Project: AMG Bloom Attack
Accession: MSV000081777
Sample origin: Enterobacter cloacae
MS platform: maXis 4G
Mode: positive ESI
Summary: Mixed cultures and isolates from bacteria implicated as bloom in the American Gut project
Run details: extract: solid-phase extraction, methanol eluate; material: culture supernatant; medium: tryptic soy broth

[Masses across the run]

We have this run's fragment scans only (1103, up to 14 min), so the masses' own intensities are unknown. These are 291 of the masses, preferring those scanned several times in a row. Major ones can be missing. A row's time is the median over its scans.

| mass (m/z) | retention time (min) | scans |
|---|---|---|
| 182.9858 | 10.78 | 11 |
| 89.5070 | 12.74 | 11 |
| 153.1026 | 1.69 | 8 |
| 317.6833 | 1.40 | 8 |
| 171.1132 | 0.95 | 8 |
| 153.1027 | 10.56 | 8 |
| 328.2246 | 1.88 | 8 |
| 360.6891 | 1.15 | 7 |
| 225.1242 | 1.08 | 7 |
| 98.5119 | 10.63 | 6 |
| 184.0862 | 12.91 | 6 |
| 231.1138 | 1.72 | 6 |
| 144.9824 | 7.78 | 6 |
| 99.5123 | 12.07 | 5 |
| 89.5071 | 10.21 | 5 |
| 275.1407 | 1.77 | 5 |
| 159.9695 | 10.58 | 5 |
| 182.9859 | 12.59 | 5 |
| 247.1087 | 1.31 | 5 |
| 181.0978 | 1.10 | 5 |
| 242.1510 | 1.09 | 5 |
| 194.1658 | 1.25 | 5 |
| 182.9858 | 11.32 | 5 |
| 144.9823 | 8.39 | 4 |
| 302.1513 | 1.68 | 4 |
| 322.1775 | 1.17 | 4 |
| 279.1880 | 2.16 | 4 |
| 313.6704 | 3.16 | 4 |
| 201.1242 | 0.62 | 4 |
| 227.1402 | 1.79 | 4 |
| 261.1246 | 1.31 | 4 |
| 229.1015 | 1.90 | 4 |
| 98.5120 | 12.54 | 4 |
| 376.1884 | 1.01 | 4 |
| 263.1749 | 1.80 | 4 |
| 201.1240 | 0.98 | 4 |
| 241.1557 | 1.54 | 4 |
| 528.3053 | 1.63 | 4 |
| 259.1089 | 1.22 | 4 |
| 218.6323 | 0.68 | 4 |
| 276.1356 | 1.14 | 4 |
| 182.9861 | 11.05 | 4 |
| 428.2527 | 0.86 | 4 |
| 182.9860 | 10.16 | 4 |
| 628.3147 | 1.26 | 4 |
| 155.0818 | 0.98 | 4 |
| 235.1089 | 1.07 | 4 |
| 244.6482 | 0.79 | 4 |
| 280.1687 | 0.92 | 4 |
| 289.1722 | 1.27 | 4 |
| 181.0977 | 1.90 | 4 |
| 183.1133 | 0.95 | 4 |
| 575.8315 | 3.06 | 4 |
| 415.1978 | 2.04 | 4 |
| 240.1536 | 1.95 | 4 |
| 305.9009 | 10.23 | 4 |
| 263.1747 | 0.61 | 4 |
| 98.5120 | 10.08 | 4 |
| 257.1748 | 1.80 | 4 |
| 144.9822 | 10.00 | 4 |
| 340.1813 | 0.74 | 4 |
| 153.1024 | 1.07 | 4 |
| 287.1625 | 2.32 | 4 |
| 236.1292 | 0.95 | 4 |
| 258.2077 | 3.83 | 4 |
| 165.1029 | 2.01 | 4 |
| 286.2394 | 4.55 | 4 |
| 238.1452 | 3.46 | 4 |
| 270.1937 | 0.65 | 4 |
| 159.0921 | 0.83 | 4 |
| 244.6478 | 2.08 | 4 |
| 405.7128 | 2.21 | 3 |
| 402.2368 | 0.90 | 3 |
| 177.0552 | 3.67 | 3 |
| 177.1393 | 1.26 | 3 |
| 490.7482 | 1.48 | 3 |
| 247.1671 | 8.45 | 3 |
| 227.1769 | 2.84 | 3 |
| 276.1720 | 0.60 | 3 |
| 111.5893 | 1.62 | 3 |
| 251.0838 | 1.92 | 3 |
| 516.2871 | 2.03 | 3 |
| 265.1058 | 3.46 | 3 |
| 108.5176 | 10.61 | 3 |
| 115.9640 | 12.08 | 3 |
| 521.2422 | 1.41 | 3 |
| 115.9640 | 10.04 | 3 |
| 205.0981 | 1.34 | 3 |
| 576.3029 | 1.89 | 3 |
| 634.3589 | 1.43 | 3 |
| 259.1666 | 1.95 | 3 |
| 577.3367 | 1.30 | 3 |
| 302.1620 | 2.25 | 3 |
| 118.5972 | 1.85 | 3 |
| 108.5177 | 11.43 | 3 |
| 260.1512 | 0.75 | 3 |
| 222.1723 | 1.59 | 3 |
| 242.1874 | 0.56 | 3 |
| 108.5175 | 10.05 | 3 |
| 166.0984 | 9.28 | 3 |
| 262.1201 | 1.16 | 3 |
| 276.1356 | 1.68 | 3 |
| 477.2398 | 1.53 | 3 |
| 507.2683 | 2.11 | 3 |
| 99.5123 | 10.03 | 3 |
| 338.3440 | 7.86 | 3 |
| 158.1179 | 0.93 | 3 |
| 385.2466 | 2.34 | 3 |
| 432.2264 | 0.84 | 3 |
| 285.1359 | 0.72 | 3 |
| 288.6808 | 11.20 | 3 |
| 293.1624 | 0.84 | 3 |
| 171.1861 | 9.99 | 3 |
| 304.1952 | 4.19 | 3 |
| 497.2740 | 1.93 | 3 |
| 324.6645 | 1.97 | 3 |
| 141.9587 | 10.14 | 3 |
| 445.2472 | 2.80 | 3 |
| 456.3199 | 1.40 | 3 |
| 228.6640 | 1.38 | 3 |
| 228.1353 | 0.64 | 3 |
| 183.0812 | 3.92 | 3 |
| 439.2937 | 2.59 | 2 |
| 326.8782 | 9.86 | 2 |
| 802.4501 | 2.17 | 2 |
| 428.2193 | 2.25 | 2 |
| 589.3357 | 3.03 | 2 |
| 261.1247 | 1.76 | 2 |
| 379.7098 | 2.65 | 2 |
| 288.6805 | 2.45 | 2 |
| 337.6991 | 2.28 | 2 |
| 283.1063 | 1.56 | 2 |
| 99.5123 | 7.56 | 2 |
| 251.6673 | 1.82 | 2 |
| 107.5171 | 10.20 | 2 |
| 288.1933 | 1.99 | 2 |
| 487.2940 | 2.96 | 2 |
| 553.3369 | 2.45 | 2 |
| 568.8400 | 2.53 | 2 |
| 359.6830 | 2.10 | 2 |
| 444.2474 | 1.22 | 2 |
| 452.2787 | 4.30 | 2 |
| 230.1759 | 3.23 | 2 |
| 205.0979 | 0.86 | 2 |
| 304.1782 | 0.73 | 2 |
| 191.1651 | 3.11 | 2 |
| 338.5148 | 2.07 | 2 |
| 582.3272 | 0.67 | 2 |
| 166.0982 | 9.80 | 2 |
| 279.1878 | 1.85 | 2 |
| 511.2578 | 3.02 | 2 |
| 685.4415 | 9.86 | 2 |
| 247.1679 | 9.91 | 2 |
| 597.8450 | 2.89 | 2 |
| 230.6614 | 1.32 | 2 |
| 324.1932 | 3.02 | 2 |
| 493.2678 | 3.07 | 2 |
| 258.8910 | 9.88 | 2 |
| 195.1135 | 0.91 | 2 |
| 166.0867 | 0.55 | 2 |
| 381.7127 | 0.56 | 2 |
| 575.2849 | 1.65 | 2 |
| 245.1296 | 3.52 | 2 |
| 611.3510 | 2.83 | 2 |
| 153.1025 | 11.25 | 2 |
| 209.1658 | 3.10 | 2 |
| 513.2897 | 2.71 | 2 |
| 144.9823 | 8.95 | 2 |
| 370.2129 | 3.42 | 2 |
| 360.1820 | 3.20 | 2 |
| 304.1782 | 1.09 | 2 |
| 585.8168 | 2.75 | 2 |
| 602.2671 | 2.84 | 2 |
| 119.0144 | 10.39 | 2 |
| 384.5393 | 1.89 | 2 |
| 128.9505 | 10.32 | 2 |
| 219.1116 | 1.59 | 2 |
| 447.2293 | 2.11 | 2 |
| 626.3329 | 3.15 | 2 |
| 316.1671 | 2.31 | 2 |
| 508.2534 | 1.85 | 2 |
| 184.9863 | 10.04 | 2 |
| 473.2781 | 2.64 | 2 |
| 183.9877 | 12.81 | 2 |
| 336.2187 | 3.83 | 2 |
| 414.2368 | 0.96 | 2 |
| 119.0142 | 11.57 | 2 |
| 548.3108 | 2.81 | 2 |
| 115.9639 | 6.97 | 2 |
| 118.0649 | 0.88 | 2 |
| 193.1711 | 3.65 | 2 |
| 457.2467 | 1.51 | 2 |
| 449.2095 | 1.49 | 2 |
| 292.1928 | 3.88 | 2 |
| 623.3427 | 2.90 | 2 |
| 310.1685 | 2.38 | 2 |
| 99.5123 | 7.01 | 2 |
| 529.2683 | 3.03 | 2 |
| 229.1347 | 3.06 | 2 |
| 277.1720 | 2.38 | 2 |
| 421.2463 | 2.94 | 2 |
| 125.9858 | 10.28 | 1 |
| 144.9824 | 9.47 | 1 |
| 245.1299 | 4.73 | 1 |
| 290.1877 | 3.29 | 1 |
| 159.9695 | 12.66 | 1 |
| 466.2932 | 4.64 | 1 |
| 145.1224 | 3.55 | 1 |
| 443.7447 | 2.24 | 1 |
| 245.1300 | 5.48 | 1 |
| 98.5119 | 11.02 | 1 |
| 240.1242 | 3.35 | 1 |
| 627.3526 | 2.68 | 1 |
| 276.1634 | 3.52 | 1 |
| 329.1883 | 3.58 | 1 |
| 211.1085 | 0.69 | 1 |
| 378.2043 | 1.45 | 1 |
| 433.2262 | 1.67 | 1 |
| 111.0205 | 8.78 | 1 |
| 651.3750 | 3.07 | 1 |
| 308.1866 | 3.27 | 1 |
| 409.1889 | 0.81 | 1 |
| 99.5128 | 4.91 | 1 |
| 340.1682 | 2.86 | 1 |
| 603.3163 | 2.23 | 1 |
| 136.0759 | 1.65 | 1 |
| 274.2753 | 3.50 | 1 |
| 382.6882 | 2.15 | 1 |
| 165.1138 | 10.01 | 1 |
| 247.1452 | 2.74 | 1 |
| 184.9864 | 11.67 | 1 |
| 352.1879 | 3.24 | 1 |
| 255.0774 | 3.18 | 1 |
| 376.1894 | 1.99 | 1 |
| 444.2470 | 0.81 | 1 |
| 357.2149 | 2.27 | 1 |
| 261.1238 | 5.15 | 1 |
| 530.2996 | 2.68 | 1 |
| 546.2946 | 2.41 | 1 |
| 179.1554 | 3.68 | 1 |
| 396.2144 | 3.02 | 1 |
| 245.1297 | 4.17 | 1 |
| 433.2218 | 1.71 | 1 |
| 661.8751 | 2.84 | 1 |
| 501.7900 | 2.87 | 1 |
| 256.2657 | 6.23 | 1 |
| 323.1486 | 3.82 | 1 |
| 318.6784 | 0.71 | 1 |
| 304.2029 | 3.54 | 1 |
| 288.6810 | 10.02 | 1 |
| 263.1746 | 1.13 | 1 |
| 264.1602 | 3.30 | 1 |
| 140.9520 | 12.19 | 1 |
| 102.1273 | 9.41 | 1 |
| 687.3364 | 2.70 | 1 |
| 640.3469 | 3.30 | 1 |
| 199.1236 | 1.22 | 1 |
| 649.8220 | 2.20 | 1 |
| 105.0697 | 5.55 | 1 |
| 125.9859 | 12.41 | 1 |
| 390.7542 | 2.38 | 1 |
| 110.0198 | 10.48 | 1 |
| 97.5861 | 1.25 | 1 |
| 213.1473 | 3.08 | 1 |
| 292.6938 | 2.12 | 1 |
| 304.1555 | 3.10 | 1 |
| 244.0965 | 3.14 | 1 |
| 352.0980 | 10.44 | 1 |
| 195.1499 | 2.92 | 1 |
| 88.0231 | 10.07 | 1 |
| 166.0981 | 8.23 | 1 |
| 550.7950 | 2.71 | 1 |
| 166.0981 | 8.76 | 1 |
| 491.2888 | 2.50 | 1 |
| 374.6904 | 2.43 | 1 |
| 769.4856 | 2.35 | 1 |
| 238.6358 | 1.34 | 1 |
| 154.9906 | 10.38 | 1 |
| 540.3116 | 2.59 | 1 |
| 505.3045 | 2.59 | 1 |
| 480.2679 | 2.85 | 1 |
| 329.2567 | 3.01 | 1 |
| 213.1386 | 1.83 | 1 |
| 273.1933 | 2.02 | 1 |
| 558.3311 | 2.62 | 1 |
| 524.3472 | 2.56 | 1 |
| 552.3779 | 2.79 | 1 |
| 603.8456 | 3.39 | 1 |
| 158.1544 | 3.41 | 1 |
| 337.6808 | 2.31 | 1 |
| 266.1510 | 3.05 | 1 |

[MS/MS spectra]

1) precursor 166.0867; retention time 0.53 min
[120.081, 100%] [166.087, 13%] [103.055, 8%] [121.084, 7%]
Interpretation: Neutral formula C9H11NO2 ([M+H]+); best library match Phenylalanine, SMILES O=C(O)C(N)Cc1ccccc1. No standard was run, so an isomer is possible.
Fragment ions: m/z 166.087 C9H12NO2+ (precursor) | m/z 120.081 C8H10N+ | m/z 103.055 C8H7+

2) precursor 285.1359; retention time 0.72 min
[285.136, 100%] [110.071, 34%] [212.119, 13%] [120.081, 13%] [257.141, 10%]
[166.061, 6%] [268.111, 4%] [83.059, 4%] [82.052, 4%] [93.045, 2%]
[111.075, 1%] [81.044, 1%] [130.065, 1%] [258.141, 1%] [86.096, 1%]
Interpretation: Likely CYCLO(-HIS-PHE), O=C1NC(Cc2cnc[nH]2)C(=O)NC1Cc1ccccc1 or a close isomer (C15H16N4O2, [M+H]+). Confidence 0.71. Likely class: Carboxylic acids and derivatives.
Fragment ions: m/z 285.136 C15H17N4O2+ (precursor) | m/z 257.141 C14H17N4O+ | m/z 166.061 C7H8N3O2+ | m/z 120.081 C8H10N+ | m/z 110.071 C5H8N3+ | m/z 93.045 C5H5N2+ | m/z 83.059 C4H7N2+ | m/z 81.044 C4H5N2+

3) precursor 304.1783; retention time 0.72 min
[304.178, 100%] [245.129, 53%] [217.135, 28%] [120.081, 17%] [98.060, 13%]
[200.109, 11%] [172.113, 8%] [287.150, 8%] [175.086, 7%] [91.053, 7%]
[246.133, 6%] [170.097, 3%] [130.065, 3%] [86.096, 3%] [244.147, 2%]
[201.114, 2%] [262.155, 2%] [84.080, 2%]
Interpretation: Likely N=C(N)NCCCC1NC(=O)C(Cc2ccccc2)NC1=O or a close isomer (C15H21N5O2, [M+H]+). Confidence 0.78.
Fragment ions: m/z 304.178 C15H22N5O2+ (precursor) | m/z 287.150 C15H19N4O2+ | m/z 262.155 C14H20N3O2+ | m/z 245.129 C14H17N2O2+ | m/z 217.135 C13H17N2O+ | m/z 200.109 C13H14NO+ | m/z 175.086 C10H11N2O+ | m/z 172.113 C12H14N+ | m/z 170.097 C12H12N+ | m/z 130.065 C9H8N+ | m/z 120.081 C8H10N+ | m/z 98.060 C5H8NO+ | m/z 91.053 C7H7+ | m/z 86.096 C5H12N+

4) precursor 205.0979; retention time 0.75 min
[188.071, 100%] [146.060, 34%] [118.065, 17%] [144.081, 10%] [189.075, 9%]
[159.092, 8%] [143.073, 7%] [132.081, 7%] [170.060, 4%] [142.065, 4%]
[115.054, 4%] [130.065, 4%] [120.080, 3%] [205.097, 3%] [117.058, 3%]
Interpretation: [M+H]+, C11H12N2O2, NC(Cc1c[nH]c2ccccc12)C(=O)O, Tryptophan [level 2] Could also be O=C(O)CNCc1c[nH]c2ccccc12.
Fragment ions: m/z 205.097 C11H13N2O2+ (precursor) | m/z 188.071 C11H10NO2+ | m/z 170.060 C11H8NO+ | m/z 159.092 C10H11N2+ | m/z 146.060 C9H8NO+ | m/z 144.081 C10H10N+ | m/z 142.065 C10H8N+ | m/z 132.081 C9H10N+ | m/z 130.065 C9H8N+ | m/z 118.065 C8H8N+ | m/z 115.054 C9H7+

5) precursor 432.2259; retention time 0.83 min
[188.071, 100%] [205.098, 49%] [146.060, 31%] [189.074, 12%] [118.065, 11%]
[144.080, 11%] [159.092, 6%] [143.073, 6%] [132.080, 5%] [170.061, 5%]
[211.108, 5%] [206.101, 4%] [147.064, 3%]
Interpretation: [M+H]+ of C21H29N5O5; a weak lead is CC(C)CC(NC(=O)C(N)CC(N)=O)C(=O)NC(Cc1c[nH]c2ccccc12)C(=O)O or something close to it. Confidence 0.52.
Fragment ions: m/z 211.108 C10H15N2O3+ | m/z 205.098 C11H13N2O2+ | m/z 188.071 C11H10NO2+ | m/z 170.061 C11H8NO+ | m/z 159.092 C10H11N2+ | m/z 146.060 C9H8NO+ | m/z 144.080 C10H10N+ | m/z 132.080 C9H10N+ | m/z 118.065 C8H8N+
Candidates for C21H29N5O5 [M+H]+, with the chance of each: CC(C)CC(NC(=O)C(N)CC(N)=O)C(=O)NC(Cc1c[nH]c2ccccc12)C(=O)O, p=0.23 | CCC(C)C(NC(=O)C(N)CC(N)=O)C(=O)NC(Cc1c[nH]c2ccccc12)C(=O)O, p=0.07 | something else, p=0.70

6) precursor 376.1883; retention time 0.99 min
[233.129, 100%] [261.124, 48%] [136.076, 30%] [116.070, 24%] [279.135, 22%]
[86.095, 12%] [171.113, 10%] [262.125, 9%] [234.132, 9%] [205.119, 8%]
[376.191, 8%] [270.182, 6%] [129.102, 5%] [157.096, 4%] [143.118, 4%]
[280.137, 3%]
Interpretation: Likely Pro-Tyr-Pro, O=C(NC(Cc1ccc(O)cc1)C(=O)N1CCCC1C(=O)O)C1CCCN1 or a close isomer (C19H25N3O5, [M+H]+). Confidence 0.72.
Fragment ions: m/z 279.135 C14H19N2O4+ | m/z 261.124 C14H17N2O3+ | m/z 233.129 C13H17N2O2+ | m/z 205.119 C8H17N2O4+ | m/z 171.113 C8H15N2O2+ | m/z 157.096 C7H13N2O2+ | m/z 136.076 C8H10NO+ | m/z 129.102 C6H13N2O+ | m/z 116.070 C5H10NO2+ | m/z 86.095 C5H12N+

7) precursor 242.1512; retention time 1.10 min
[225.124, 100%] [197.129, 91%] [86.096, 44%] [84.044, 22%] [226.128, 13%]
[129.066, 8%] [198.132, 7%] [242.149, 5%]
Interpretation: [M+H]+ of C11H19N3O3; a weak lead is CC(C)CC1NC(=O)C(CCC(N)=O)NC1=O or something close to it. Confidence 0.63. Likely class: Carboxylic acids and derivatives.
Fragment ions: m/z 242.149 C11H20N3O3+ (precursor) | m/z 225.124 C11H17N2O3+ | m/z 197.129 C10H17N2O2+ | m/z 129.066 C5H9N2O2+ | m/z 86.096 C5H12N+ | m/z 84.044 C4H6NO+

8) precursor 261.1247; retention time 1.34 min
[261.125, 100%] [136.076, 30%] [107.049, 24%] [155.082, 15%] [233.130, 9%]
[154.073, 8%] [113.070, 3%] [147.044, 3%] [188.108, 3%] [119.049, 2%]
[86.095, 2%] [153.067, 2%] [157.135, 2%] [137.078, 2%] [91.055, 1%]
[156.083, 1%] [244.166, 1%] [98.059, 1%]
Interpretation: Tentative: cyclo(tyrosyl-prolyl) (C14H16N2O3, [M+H]+), O=C1C(Cc2ccc(O)cc2)N=C(O)C2CCCN12, or a close isomer.
Fragment ions: m/z 261.125 C14H17N2O3+ (precursor) | m/z 233.130 C13H17N2O2+ | m/z 188.108 C12H14NO+ | m/z 155.082 C7H11N2O2+ | m/z 153.067 C7H9N2O2+ | m/z 147.044 C9H7O2+ | m/z 136.076 C8H10NO+ | m/z 119.049 C8H7O+ | m/z 113.070 C5H9N2O+ | m/z 107.049 C7H7O+ | m/z 98.059 C5H8NO+ | m/z 91.055 C7H7+

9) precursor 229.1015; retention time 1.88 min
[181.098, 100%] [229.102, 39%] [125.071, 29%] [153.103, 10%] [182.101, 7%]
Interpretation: [M+H]+ of C10H16N2O2S; a weak lead is cyclo(methionylpropyl), CSCCC1NC(=O)C2CCCN2C1=O or something close to it. Confidence 0.60.
Fragment ions: m/z 229.102 C10H17N2O2S+ (precursor) | m/z 181.098 C9H13N2O2+ | m/z 153.103 C8H13N2O+ | m/z 125.071 C6H9N2O+

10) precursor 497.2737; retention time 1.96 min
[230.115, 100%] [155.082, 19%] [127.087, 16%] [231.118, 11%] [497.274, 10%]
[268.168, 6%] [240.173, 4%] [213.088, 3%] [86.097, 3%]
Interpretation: [M+H]+ of C22H36N6O7; a weak lead is CCC(C)C(NC(=O)C1CCCN1C(=O)CN)C(=O)N1CCCC1C(=O)NC(CC(N)=O)C(=O)O or something close to it. Confidence 0.52.
Fragment ions: m/z 497.274 C22H37N6O7+ (precursor) | m/z 268.168 C18H22NO+ | m/z 155.082 C7H11N2O2+ | m/z 127.087 C6H11N2O+

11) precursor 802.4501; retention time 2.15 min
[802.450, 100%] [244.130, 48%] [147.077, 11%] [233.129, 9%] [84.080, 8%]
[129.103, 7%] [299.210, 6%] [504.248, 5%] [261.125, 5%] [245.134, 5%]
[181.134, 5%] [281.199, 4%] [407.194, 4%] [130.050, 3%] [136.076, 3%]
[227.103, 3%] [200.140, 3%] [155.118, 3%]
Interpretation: [M+H]+ of C38H59N9O10; a weak lead is CC(NC(=O)C(N)CCCCN)C(=O)NC(C(=O)N1CCCC1C(=O)NC(Cc1ccc(O)cc1)C(=O)N1CCCC1C(=O)NC(CCC(N)=O)C(=O)O)C(C)C or something close to it. Confidence 0.56. Likely class: Carboxylic acids and derivatives.
Fragment ions: m/z 802.450 C38H60N9O10+ (precursor) | m/z 233.129 C13H17N2O2+ | m/z 181.134 C10H17N2O+ | m/z 155.118 C8H15N2O+ | m/z 147.077 C5H11N2O3+ | m/z 136.076 C8H10NO+ | m/z 130.050 C5H8NO3+ | m/z 129.103 C6H13N2O+ | m/z 84.080 C5H10N+

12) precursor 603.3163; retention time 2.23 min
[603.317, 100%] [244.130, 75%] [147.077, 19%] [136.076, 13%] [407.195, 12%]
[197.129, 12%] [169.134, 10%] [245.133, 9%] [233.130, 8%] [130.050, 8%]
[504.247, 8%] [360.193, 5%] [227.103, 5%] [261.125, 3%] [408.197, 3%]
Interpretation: Likely CC(C)C(N)C(=O)N1CCCC1C(=O)NC(Cc1ccc(O)cc1)C(=O)N1CCCC1C(=O)NC(CCC(N)=O)C(=O)O or a close isomer (C29H42N6O8, [M+H]+). Confidence 0.78. Likely class: Polypeptides.
Fragment ions: m/z 603.317 C29H43N6O8+ (precursor) | m/z 197.129 C10H17N2O2+ | m/z 169.134 C9H17N2O+ | m/z 147.077 C5H11N2O3+ | m/z 136.076 C8H10NO+ | m/z 130.050 C5H8NO3+

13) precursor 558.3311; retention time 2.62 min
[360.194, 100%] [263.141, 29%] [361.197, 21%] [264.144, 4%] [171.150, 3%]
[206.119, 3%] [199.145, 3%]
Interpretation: Likely CC(C)C(N)C(=O)NC(C(=O)N1CCCC1C(=O)N1CCCC1C(=O)NC(Cc1ccccc1)C(=O)O)C(C)C or a close isomer (C29H43N5O6, [M+H]+). Confidence 0.78. Likely class: Polypeptides.
Fragment ions: m/z 360.194 C19H26N3O4+

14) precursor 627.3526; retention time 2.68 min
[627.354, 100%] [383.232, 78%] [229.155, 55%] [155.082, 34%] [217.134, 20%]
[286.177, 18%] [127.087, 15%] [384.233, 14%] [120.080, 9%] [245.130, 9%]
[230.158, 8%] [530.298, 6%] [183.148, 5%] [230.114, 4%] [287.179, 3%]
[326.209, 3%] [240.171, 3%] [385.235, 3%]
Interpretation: Likely Isoleucine, L-prolyl-phenylalanyl-prolylglycyl-prolyl-, CCC(C)C(NC(=O)C1CCCN1C(=O)CNC(=O)C1CCCN1C(=O)C(Cc1ccccc1)NC(=O)C1CCCN1)C(=O)O or a close isomer (C32H46N6O7, [M+H]+). Confidence 0.71.
Fragment ions: m/z 627.354 C32H47N6O7+ (precursor) | m/z 530.298 C27H40N5O6+ | m/z 229.155 C11H21N2O3+ | m/z 217.134 C13H17N2O+ | m/z 183.148 C10H19N2O+ | m/z 155.082 C7H11N2O2+ | m/z 127.087 C6H11N2O+ | m/z 120.080 C8H10N+

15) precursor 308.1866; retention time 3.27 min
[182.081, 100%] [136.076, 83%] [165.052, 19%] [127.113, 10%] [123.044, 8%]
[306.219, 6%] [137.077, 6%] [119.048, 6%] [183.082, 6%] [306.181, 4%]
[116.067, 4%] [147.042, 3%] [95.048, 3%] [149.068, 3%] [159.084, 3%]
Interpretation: C17H25NO4, [M+H]+: Tyr-C8:0 or an isomer (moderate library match). CCCCCCCC(=O)NC(Cc1ccc(O)cc1)C(=O)O.
Fragment ions: m/z 182.081 C9H12NO3+ | m/z 147.042 C9H7O2+ | m/z 136.076 C8H10NO+ | m/z 127.113 C8H15O+ | m/z 123.044 C7H7O2+ | m/z 119.048 C8H7O+ | m/z 95.048 C6H7O+

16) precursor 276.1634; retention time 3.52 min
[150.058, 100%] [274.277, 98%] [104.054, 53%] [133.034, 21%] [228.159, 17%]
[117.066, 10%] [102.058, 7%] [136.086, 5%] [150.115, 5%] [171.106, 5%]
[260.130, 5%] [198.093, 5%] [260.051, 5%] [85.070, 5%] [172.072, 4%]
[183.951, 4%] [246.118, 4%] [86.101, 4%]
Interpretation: Likely Met-C8:0, CCCCCCCC(=O)NC(CCSC)C(=O)O (C13H25NO3S, [M+H]+). A better scan would help confirm this. Confidence 0.77.
Fragment ions: m/z 260.130 C12H22NO3S+ | m/z 246.118 C11H20NO3S+ | m/z 228.159 C12H22NO3+ | m/z 198.093 C10H16NOS+ | m/z 150.058 C5H12NO2S+ from *NC(CCSC)C(=O)O | m/z 104.054 C4H10NS+
Candidates for C13H25NO3S [M+H]+, with the chance of each: Met-C8:0, CCCCCCCC(=O)NC(CCSC)C(=O)O, p=0.77 | something else, p=0.23

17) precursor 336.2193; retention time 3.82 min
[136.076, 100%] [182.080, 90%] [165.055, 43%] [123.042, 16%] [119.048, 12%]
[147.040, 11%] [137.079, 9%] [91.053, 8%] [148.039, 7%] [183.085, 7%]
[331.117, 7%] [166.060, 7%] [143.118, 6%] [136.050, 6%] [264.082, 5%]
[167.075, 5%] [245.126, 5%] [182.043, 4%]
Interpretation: Formula C19H29NO4, ion [M+H]+. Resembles C10:0 N-Acyl Tyrosine (CCCCCCCCCC(=O)NC(Cc1ccc(O)cc1)C(=O)O) but not peak for peak; possibly an isomer.
Fragment ions: m/z 182.080 C9H12NO3+ | m/z 165.055 C9H9O3+ | m/z 136.076 C8H10NO+ | m/z 119.048 C8H7O+ | m/z 91.053 C7H7+

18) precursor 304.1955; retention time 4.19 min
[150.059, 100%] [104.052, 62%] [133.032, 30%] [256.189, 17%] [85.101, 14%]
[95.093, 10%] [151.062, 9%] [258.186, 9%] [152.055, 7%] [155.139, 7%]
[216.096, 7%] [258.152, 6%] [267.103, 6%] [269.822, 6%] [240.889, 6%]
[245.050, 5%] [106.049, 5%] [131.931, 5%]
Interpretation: Level 3: C15H29NO3S | [M+H]+ | CCCCCCCCCC(=O)NC(CCSC)C(=O)O or isomer.
Fragment ions: m/z 258.186 C14H28NOS+ | m/z 256.189 C14H26NO3+ | m/z 150.059 C5H12NO2S+ | m/z 133.032 C5H9O2S+ | m/z 104.052 C4H10NS+ | m/z 85.101 C6H13+

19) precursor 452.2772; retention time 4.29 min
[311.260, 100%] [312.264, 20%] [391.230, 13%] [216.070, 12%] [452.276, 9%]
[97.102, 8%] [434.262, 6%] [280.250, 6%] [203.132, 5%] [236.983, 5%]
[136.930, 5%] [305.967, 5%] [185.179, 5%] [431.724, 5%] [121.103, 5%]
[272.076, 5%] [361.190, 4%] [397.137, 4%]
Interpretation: [M+H]+ of LPE 16:1, C21H42NO7P (rule-based lipid annotation). Double-bond position and branching are not determined.
Fragment ions: m/z 452.276 C21H43NO7P+ (precursor) | m/z 434.262 C21H41NO6P+ | m/z 311.260 C19H35O3+ | m/z 97.102 C7H13+

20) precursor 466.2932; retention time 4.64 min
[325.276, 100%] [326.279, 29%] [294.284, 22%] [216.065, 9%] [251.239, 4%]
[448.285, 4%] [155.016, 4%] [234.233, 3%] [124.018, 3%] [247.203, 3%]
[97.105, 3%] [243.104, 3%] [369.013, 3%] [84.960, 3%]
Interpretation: LPE 17:1, C22H44NO7P, [M+H]+; lysophosphatidylethanolamine by its class-specific fragments.
Fragment ions: m/z 448.285 C22H43NO6P+ | m/z 325.276 C20H37O3+

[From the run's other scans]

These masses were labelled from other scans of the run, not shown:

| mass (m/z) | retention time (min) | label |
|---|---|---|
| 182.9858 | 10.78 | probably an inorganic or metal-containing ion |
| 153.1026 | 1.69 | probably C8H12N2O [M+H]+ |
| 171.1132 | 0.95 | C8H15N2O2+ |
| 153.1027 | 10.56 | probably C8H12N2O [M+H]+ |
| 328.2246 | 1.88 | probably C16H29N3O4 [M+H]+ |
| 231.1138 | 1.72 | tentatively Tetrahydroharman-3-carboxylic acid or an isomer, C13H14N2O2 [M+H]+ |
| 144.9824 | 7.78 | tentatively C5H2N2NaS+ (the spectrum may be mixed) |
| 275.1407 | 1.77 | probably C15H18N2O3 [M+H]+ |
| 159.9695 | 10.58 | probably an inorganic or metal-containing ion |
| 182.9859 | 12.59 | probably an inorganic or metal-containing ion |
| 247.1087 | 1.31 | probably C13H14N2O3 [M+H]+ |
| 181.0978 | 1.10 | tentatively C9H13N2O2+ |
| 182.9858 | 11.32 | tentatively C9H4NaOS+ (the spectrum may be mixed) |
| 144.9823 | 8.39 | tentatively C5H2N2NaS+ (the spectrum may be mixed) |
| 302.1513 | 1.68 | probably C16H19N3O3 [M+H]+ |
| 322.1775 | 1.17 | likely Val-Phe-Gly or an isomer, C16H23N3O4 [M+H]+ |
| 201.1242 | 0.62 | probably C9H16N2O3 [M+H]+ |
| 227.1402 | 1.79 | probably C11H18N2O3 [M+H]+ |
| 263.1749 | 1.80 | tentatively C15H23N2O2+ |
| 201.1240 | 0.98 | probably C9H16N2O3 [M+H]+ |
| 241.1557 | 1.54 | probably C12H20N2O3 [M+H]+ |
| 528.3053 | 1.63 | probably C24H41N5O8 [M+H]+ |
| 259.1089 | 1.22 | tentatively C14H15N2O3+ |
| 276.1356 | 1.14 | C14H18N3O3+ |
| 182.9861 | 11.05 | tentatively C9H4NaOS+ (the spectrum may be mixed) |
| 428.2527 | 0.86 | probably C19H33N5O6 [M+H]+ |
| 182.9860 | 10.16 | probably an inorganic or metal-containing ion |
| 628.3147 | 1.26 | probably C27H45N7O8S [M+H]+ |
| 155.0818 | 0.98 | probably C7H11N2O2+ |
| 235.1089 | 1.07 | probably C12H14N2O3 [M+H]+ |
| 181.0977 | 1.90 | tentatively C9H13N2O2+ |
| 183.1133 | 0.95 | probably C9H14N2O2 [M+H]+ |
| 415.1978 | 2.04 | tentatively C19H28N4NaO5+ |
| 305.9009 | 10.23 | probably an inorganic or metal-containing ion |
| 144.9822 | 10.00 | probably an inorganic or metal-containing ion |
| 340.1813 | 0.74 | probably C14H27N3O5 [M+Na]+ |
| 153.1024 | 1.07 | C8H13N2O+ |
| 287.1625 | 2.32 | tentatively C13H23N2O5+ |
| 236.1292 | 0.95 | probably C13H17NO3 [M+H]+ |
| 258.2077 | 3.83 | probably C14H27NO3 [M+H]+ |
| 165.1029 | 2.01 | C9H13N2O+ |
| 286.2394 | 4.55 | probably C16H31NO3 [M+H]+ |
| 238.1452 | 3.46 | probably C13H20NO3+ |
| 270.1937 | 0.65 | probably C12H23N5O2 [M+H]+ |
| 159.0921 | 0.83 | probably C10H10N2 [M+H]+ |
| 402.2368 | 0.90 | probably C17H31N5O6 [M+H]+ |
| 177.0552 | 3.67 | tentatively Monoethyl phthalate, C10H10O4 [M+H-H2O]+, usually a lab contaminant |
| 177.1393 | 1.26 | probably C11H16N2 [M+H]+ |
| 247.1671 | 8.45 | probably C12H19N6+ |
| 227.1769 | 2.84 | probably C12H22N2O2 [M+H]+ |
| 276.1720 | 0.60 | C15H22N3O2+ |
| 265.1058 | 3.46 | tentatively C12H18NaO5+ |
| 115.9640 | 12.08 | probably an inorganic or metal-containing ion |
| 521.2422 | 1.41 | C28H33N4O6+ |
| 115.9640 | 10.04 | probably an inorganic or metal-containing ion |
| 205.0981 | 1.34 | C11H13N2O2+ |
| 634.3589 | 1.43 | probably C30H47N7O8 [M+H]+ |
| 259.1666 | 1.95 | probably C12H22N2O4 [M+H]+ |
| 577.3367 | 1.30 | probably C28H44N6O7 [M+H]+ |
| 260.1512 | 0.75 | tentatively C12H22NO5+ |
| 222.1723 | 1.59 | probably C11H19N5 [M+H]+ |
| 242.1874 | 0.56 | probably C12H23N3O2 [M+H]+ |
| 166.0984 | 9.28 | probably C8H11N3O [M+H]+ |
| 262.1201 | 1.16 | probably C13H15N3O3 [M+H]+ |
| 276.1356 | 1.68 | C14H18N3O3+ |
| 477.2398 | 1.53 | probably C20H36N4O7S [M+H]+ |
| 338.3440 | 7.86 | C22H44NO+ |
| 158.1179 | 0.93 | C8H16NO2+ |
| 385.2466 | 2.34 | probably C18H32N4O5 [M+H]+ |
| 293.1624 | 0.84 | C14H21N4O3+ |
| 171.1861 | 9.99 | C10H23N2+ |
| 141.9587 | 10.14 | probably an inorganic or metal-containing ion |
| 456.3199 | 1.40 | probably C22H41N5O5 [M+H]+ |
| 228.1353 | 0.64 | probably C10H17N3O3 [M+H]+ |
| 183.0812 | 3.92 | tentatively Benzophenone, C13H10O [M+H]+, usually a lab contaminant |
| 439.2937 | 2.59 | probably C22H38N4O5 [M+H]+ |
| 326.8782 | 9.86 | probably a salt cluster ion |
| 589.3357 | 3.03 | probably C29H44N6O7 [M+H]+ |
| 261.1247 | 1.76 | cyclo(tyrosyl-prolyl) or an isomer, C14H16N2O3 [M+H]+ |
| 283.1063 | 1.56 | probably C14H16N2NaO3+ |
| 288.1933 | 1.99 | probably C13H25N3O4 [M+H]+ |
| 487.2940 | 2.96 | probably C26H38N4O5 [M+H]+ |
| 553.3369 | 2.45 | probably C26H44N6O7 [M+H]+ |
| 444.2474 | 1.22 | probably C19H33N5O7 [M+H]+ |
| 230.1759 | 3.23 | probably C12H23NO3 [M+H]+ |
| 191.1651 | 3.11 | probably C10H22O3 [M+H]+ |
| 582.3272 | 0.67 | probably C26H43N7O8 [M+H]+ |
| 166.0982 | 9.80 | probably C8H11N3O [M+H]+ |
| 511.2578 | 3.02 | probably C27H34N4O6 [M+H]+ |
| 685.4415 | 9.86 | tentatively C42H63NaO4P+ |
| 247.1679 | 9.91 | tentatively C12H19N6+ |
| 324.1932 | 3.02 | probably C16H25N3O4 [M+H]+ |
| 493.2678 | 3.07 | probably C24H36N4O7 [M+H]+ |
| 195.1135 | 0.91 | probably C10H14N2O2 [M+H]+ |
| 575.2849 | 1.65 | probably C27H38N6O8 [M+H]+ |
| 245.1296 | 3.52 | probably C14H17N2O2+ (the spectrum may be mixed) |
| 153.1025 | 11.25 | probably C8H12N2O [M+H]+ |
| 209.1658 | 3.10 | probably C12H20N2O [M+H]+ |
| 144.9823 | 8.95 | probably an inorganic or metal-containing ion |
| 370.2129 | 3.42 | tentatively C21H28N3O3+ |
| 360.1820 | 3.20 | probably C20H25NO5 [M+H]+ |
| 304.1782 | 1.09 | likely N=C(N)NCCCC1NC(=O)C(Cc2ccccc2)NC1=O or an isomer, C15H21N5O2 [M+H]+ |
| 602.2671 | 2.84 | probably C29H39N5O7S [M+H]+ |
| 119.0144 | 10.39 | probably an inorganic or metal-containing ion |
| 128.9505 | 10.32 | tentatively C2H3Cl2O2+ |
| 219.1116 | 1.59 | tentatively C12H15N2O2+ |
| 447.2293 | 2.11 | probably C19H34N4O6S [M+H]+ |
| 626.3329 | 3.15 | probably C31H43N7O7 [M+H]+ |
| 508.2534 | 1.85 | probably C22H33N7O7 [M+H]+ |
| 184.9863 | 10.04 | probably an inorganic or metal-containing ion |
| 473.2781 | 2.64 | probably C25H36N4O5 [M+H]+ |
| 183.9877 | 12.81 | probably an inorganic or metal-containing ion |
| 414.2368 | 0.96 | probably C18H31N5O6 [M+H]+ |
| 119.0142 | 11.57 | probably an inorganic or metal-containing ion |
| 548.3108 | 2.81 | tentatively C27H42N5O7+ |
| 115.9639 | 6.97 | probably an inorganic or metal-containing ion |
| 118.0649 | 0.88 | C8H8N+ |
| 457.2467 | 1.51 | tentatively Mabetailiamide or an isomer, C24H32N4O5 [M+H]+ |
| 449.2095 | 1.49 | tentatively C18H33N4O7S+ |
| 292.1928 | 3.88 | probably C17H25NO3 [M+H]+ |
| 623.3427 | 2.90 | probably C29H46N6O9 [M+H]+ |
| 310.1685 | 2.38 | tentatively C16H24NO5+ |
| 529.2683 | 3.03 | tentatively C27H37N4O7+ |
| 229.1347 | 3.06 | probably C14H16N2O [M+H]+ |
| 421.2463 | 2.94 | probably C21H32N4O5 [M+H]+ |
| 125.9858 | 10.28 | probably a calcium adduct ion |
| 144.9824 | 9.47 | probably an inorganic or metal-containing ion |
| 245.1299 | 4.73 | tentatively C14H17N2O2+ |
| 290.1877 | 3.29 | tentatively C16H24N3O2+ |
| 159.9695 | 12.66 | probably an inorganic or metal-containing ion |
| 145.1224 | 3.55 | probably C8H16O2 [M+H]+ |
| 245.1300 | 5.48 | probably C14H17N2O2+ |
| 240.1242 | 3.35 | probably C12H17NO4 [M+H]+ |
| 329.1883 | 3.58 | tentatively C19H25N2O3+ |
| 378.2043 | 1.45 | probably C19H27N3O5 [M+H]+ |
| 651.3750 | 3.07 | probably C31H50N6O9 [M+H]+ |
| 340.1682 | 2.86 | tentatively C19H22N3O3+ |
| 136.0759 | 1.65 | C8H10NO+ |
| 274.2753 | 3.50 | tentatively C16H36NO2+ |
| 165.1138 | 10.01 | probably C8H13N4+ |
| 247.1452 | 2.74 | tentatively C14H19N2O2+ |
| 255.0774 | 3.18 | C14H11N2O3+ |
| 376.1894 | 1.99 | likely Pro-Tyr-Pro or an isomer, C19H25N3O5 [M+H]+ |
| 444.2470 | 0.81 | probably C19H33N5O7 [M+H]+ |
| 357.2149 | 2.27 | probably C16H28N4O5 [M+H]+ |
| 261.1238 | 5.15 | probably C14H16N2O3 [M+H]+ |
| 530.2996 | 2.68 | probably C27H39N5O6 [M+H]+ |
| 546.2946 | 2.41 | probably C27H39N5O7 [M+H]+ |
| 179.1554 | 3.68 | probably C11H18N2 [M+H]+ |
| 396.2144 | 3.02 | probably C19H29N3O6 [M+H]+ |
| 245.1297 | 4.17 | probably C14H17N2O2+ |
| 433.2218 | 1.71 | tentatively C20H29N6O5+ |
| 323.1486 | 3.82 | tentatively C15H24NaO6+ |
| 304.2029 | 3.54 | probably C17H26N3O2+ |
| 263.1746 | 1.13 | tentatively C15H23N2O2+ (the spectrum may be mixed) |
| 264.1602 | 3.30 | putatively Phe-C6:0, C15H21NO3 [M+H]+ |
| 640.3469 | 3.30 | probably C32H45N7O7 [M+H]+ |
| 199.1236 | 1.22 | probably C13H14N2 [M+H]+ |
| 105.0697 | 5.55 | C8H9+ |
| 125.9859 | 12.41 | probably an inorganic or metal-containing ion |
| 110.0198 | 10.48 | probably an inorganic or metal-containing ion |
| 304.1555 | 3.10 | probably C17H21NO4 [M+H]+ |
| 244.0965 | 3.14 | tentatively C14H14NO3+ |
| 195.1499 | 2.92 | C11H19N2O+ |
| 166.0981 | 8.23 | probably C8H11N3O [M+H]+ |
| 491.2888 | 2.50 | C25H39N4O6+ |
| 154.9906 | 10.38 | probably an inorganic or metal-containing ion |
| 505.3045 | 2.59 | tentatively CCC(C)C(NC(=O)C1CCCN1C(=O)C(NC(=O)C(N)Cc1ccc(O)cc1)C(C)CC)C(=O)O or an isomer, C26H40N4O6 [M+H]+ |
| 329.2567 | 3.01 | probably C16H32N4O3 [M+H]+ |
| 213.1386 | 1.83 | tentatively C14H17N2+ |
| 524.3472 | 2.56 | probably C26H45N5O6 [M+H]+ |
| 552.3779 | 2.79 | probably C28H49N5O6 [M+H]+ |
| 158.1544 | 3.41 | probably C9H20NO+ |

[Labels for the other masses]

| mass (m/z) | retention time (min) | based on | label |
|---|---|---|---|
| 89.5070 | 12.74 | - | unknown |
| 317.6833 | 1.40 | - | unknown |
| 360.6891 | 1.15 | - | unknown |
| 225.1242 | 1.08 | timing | probably [M+H-NH3]+ of the molecule that gives 242.1510 (tentatively CC(C)CC1NC(=O)C(CCC(N)=O)NC1=O or an isomer) |
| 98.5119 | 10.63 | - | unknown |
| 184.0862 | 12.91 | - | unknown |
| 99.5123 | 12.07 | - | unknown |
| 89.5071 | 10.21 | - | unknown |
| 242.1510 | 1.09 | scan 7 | tentatively CC(C)CC1NC(=O)C(CCC(N)=O)NC1=O or an isomer, C11H19N3O3 [M+H]+ |
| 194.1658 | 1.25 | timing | probably [M+NH4]+ of the molecule that gives 177.1393 (C11H16N2) |
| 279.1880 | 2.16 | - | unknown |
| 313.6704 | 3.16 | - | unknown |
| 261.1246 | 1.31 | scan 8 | tentatively cyclo(tyrosyl-prolyl) or an isomer, C14H16N2O3 [M+H]+ |
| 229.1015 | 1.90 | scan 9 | tentatively cyclo(methionylpropyl) or an isomer, C10H16N2O2S [M+H]+ |
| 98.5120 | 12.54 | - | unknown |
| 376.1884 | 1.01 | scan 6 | likely Pro-Tyr-Pro or an isomer, C19H25N3O5 [M+H]+ |
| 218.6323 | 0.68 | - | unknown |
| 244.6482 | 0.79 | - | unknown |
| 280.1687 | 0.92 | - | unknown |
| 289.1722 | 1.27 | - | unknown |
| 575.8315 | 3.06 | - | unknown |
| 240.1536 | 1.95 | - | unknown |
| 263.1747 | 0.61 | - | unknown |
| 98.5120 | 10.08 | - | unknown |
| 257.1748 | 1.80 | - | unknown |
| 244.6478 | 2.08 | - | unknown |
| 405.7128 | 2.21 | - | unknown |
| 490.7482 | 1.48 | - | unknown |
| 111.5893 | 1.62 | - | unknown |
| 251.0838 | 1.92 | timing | probably [M+Na]+ of the molecule that gives 229.1015 (tentatively cyclo(methionylpropyl) or an isomer) |
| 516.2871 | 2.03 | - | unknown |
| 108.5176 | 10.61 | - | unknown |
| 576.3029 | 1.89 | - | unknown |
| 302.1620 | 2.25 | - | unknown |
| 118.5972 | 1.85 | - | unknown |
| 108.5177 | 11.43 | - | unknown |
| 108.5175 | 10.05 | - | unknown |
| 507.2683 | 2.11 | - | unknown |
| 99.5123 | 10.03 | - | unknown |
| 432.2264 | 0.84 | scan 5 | tentatively CC(C)CC(NC(=O)C(N)CC(N)=O)C(=O)NC(Cc1c[nH]c2ccccc12)C(=O)O or an isomer, C21H29N5O5 [M+H]+ |
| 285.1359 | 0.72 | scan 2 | likely CYCLO(-HIS-PHE) or an isomer, C15H16N4O2 [M+H]+ |
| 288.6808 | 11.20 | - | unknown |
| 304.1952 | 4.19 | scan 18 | tentatively CCCCCCCCCC(=O)NC(CCSC)C(=O)O or an isomer, C15H29NO3S [M+H]+ |
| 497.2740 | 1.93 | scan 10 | tentatively CCC(C)C(NC(=O)C1CCCN1C(=O)CN)C(=O)N1CCCC1C(=O)NC(CC(N)=O)C(=O)O or an isomer, C22H36N6O7 [M+H]+ |
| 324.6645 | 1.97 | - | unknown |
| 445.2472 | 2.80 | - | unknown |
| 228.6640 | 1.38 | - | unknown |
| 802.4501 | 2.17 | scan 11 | tentatively CC(NC(=O)C(N)CCCCN)C(=O)NC(C(=O)N1CCCC1C(=O)NC(Cc1ccc(O)cc1)C(=O)N1CCCC1C(=O)NC(CCC(N)=O)C(=O)O)C(C)C or an isomer, C38H59N9O10 [M+H]+ |
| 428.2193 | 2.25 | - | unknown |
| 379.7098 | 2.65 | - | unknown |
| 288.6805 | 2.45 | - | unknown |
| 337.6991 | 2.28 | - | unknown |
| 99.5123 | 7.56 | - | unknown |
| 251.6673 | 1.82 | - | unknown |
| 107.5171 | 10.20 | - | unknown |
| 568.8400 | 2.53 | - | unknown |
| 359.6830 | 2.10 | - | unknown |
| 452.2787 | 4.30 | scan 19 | LPE 16:1, C21H42NO7P [M+H]+ |
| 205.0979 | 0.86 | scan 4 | putatively Tryptophan or an isomer, C11H12N2O2 [M+H]+ |
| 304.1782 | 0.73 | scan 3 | likely N=C(N)NCCCC1NC(=O)C(Cc2ccccc2)NC1=O or an isomer, C15H21N5O2 [M+H]+ |
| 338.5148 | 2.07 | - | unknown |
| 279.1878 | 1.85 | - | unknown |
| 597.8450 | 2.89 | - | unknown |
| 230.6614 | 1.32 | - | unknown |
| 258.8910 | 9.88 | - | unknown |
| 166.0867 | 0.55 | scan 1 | putatively Phenylalanine, C9H11NO2 [M+H]+ |
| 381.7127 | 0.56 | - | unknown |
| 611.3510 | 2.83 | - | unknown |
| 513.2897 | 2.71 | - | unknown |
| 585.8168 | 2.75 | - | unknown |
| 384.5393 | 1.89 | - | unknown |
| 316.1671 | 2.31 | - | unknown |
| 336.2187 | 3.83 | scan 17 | tentatively C10:0 N-Acyl Tyrosine or an isomer, C19H29NO4 [M+H]+ |
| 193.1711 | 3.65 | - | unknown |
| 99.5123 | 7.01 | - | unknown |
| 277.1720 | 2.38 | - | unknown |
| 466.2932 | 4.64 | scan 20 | LPE 17:1, C22H44NO7P [M+H]+ |
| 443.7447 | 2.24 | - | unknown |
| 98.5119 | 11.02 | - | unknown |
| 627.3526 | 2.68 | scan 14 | likely Isoleucine, L-prolyl-phenylalanyl-prolylglycyl-prolyl- or an isomer, C32H46N6O7 [M+H]+ |
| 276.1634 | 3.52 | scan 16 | likely Met-C8:0, C13H25NO3S [M+H]+ |
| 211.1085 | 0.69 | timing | probably [M+H-NH3]+ of the molecule that gives 228.1353 (C10H17N3O3) |
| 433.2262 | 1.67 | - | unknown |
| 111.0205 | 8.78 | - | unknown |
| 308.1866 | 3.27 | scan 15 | tentatively Tyr-C8:0 or an isomer, C17H25NO4 [M+H]+ |
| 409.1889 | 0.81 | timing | probably [2M+H]+ of the molecule that gives 205.0979 (putatively Tryptophan or an isomer) |
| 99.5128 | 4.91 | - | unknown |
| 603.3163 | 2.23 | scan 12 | likely CC(C)C(N)C(=O)N1CCCC1C(=O)NC(Cc1ccc(O)cc1)C(=O)N1CCCC1C(=O)NC(CCC(N)=O)C(=O)O or an isomer, C29H42N6O8 [M+H]+ |
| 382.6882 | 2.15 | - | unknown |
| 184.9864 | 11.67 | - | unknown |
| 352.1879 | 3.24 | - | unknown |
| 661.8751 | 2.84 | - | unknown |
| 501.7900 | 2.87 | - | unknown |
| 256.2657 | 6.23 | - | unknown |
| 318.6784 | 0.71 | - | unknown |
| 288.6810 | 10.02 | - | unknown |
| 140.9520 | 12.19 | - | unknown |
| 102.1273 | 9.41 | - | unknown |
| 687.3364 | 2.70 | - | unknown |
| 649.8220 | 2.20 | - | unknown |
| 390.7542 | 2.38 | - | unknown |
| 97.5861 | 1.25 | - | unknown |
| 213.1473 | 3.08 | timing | probably [M+Na]+ of the molecule that gives 191.1651 (C10H22O3) |
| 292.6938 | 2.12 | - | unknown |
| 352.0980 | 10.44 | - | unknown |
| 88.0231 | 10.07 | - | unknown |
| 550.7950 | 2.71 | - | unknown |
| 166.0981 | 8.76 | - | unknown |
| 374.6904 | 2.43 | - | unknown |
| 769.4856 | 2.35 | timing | probably [2M+H]+ of the molecule that gives 385.2466 (C18H32N4O5) |
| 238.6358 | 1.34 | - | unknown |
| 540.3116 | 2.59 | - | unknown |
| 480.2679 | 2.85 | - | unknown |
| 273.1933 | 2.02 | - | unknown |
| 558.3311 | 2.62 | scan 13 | likely CC(C)C(N)C(=O)NC(C(=O)N1CCCC1C(=O)N1CCCC1C(=O)NC(Cc1ccccc1)C(=O)O)C(C)C or an isomer, C29H43N5O6 [M+H]+ |
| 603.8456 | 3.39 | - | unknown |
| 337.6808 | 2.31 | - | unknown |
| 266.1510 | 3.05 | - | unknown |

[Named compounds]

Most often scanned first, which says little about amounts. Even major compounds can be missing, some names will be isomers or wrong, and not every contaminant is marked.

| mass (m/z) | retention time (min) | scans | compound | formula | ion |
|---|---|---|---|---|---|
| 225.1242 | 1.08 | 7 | tentatively CC(C)CC1NC(=O)C(CCC(N)=O)NC1=O or an isomer | C11H19N3O3 | probably [M+H-NH3]+ |
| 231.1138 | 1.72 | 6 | tentatively Tetrahydroharman-3-carboxylic acid or an isomer | C13H14N2O2 | [M+H]+ |
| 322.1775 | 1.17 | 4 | likely Val-Phe-Gly or an isomer | C16H23N3O4 | [M+H]+ |
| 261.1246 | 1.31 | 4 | tentatively cyclo(tyrosyl-prolyl) or an isomer | C14H16N2O3 | [M+H]+ |
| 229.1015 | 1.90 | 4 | tentatively cyclo(methionylpropyl) or an isomer | C10H16N2O2S | [M+H]+ |
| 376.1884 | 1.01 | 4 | likely Pro-Tyr-Pro or an isomer | C19H25N3O5 | [M+H]+ |
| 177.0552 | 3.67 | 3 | tentatively Monoethyl phthalate, usually a lab contaminant | C10H10O4 | [M+H-H2O]+ |
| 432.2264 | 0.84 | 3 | tentatively CC(C)CC(NC(=O)C(N)CC(N)=O)C(=O)NC(Cc1c[nH]c2ccccc12)C(=O)O or an isomer | C21H29N5O5 | [M+H]+ |
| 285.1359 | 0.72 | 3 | likely CYCLO(-HIS-PHE) or an isomer | C15H16N4O2 | [M+H]+ |
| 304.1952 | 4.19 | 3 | tentatively CCCCCCCCCC(=O)NC(CCSC)C(=O)O or an isomer | C15H29NO3S | [M+H]+ |
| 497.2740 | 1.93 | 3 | tentatively CCC(C)C(NC(=O)C1CCCN1C(=O)CN)C(=O)N1CCCC1C(=O)NC(CC(N)=O)C(=O)O or an isomer | C22H36N6O7 | [M+H]+ |
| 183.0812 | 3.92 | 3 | tentatively Benzophenone, usually a lab contaminant | C13H10O | [M+H]+ |
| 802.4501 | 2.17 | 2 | tentatively CC(NC(=O)C(N)CCCCN)C(=O)NC(C(=O)N1CCCC1C(=O)NC(Cc1ccc(O)cc1)C(=O)N1CCCC1C(=O)NC(CCC(N)=O)C(=O)O)C(C)C or an isomer | C38H59N9O10 | [M+H]+ |
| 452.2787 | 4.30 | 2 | LPE 16:1 | C21H42NO7P | [M+H]+ |
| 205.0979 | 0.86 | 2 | putatively Tryptophan or an isomer | C11H12N2O2 | [M+H]+ |
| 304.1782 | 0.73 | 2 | likely N=C(N)NCCCC1NC(=O)C(Cc2ccccc2)NC1=O or an isomer | C15H21N5O2 | [M+H]+ |
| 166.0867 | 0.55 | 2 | putatively Phenylalanine | C9H11NO2 | [M+H]+ |
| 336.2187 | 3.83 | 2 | tentatively C10:0 N-Acyl Tyrosine or an isomer | C19H29NO4 | [M+H]+ |
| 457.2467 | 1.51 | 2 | tentatively Mabetailiamide or an isomer | C24H32N4O5 | [M+H]+ |
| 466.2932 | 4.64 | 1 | LPE 17:1 | C22H44NO7P | [M+H]+ |
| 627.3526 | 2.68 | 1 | likely Isoleucine, L-prolyl-phenylalanyl-prolylglycyl-prolyl- or an isomer | C32H46N6O7 | [M+H]+ |
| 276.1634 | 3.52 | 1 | likely Met-C8:0 | C13H25NO3S | [M+H]+ |
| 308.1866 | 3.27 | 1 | tentatively Tyr-C8:0 or an isomer | C17H25NO4 | [M+H]+ |
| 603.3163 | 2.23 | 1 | likely CC(C)C(N)C(=O)N1CCCC1C(=O)NC(Cc1ccc(O)cc1)C(=O)N1CCCC1C(=O)NC(CCC(N)=O)C(=O)O or an isomer | C29H42N6O8 | [M+H]+ |
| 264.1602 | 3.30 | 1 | putatively Phe-C6:0 | C15H21NO3 | [M+H]+ |
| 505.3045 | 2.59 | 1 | tentatively CCC(C)C(NC(=O)C1CCCN1C(=O)C(NC(=O)C(N)Cc1ccc(O)cc1)C(C)CC)C(=O)O or an isomer | C26H40N4O6 | [M+H]+ |
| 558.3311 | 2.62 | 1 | likely CC(C)C(N)C(=O)NC(C(=O)N1CCCC1C(=O)N1CCCC1C(=O)NC(Cc1ccccc1)C(=O)O)C(C)C or an isomer | C29H43N5O6 | [M+H]+ |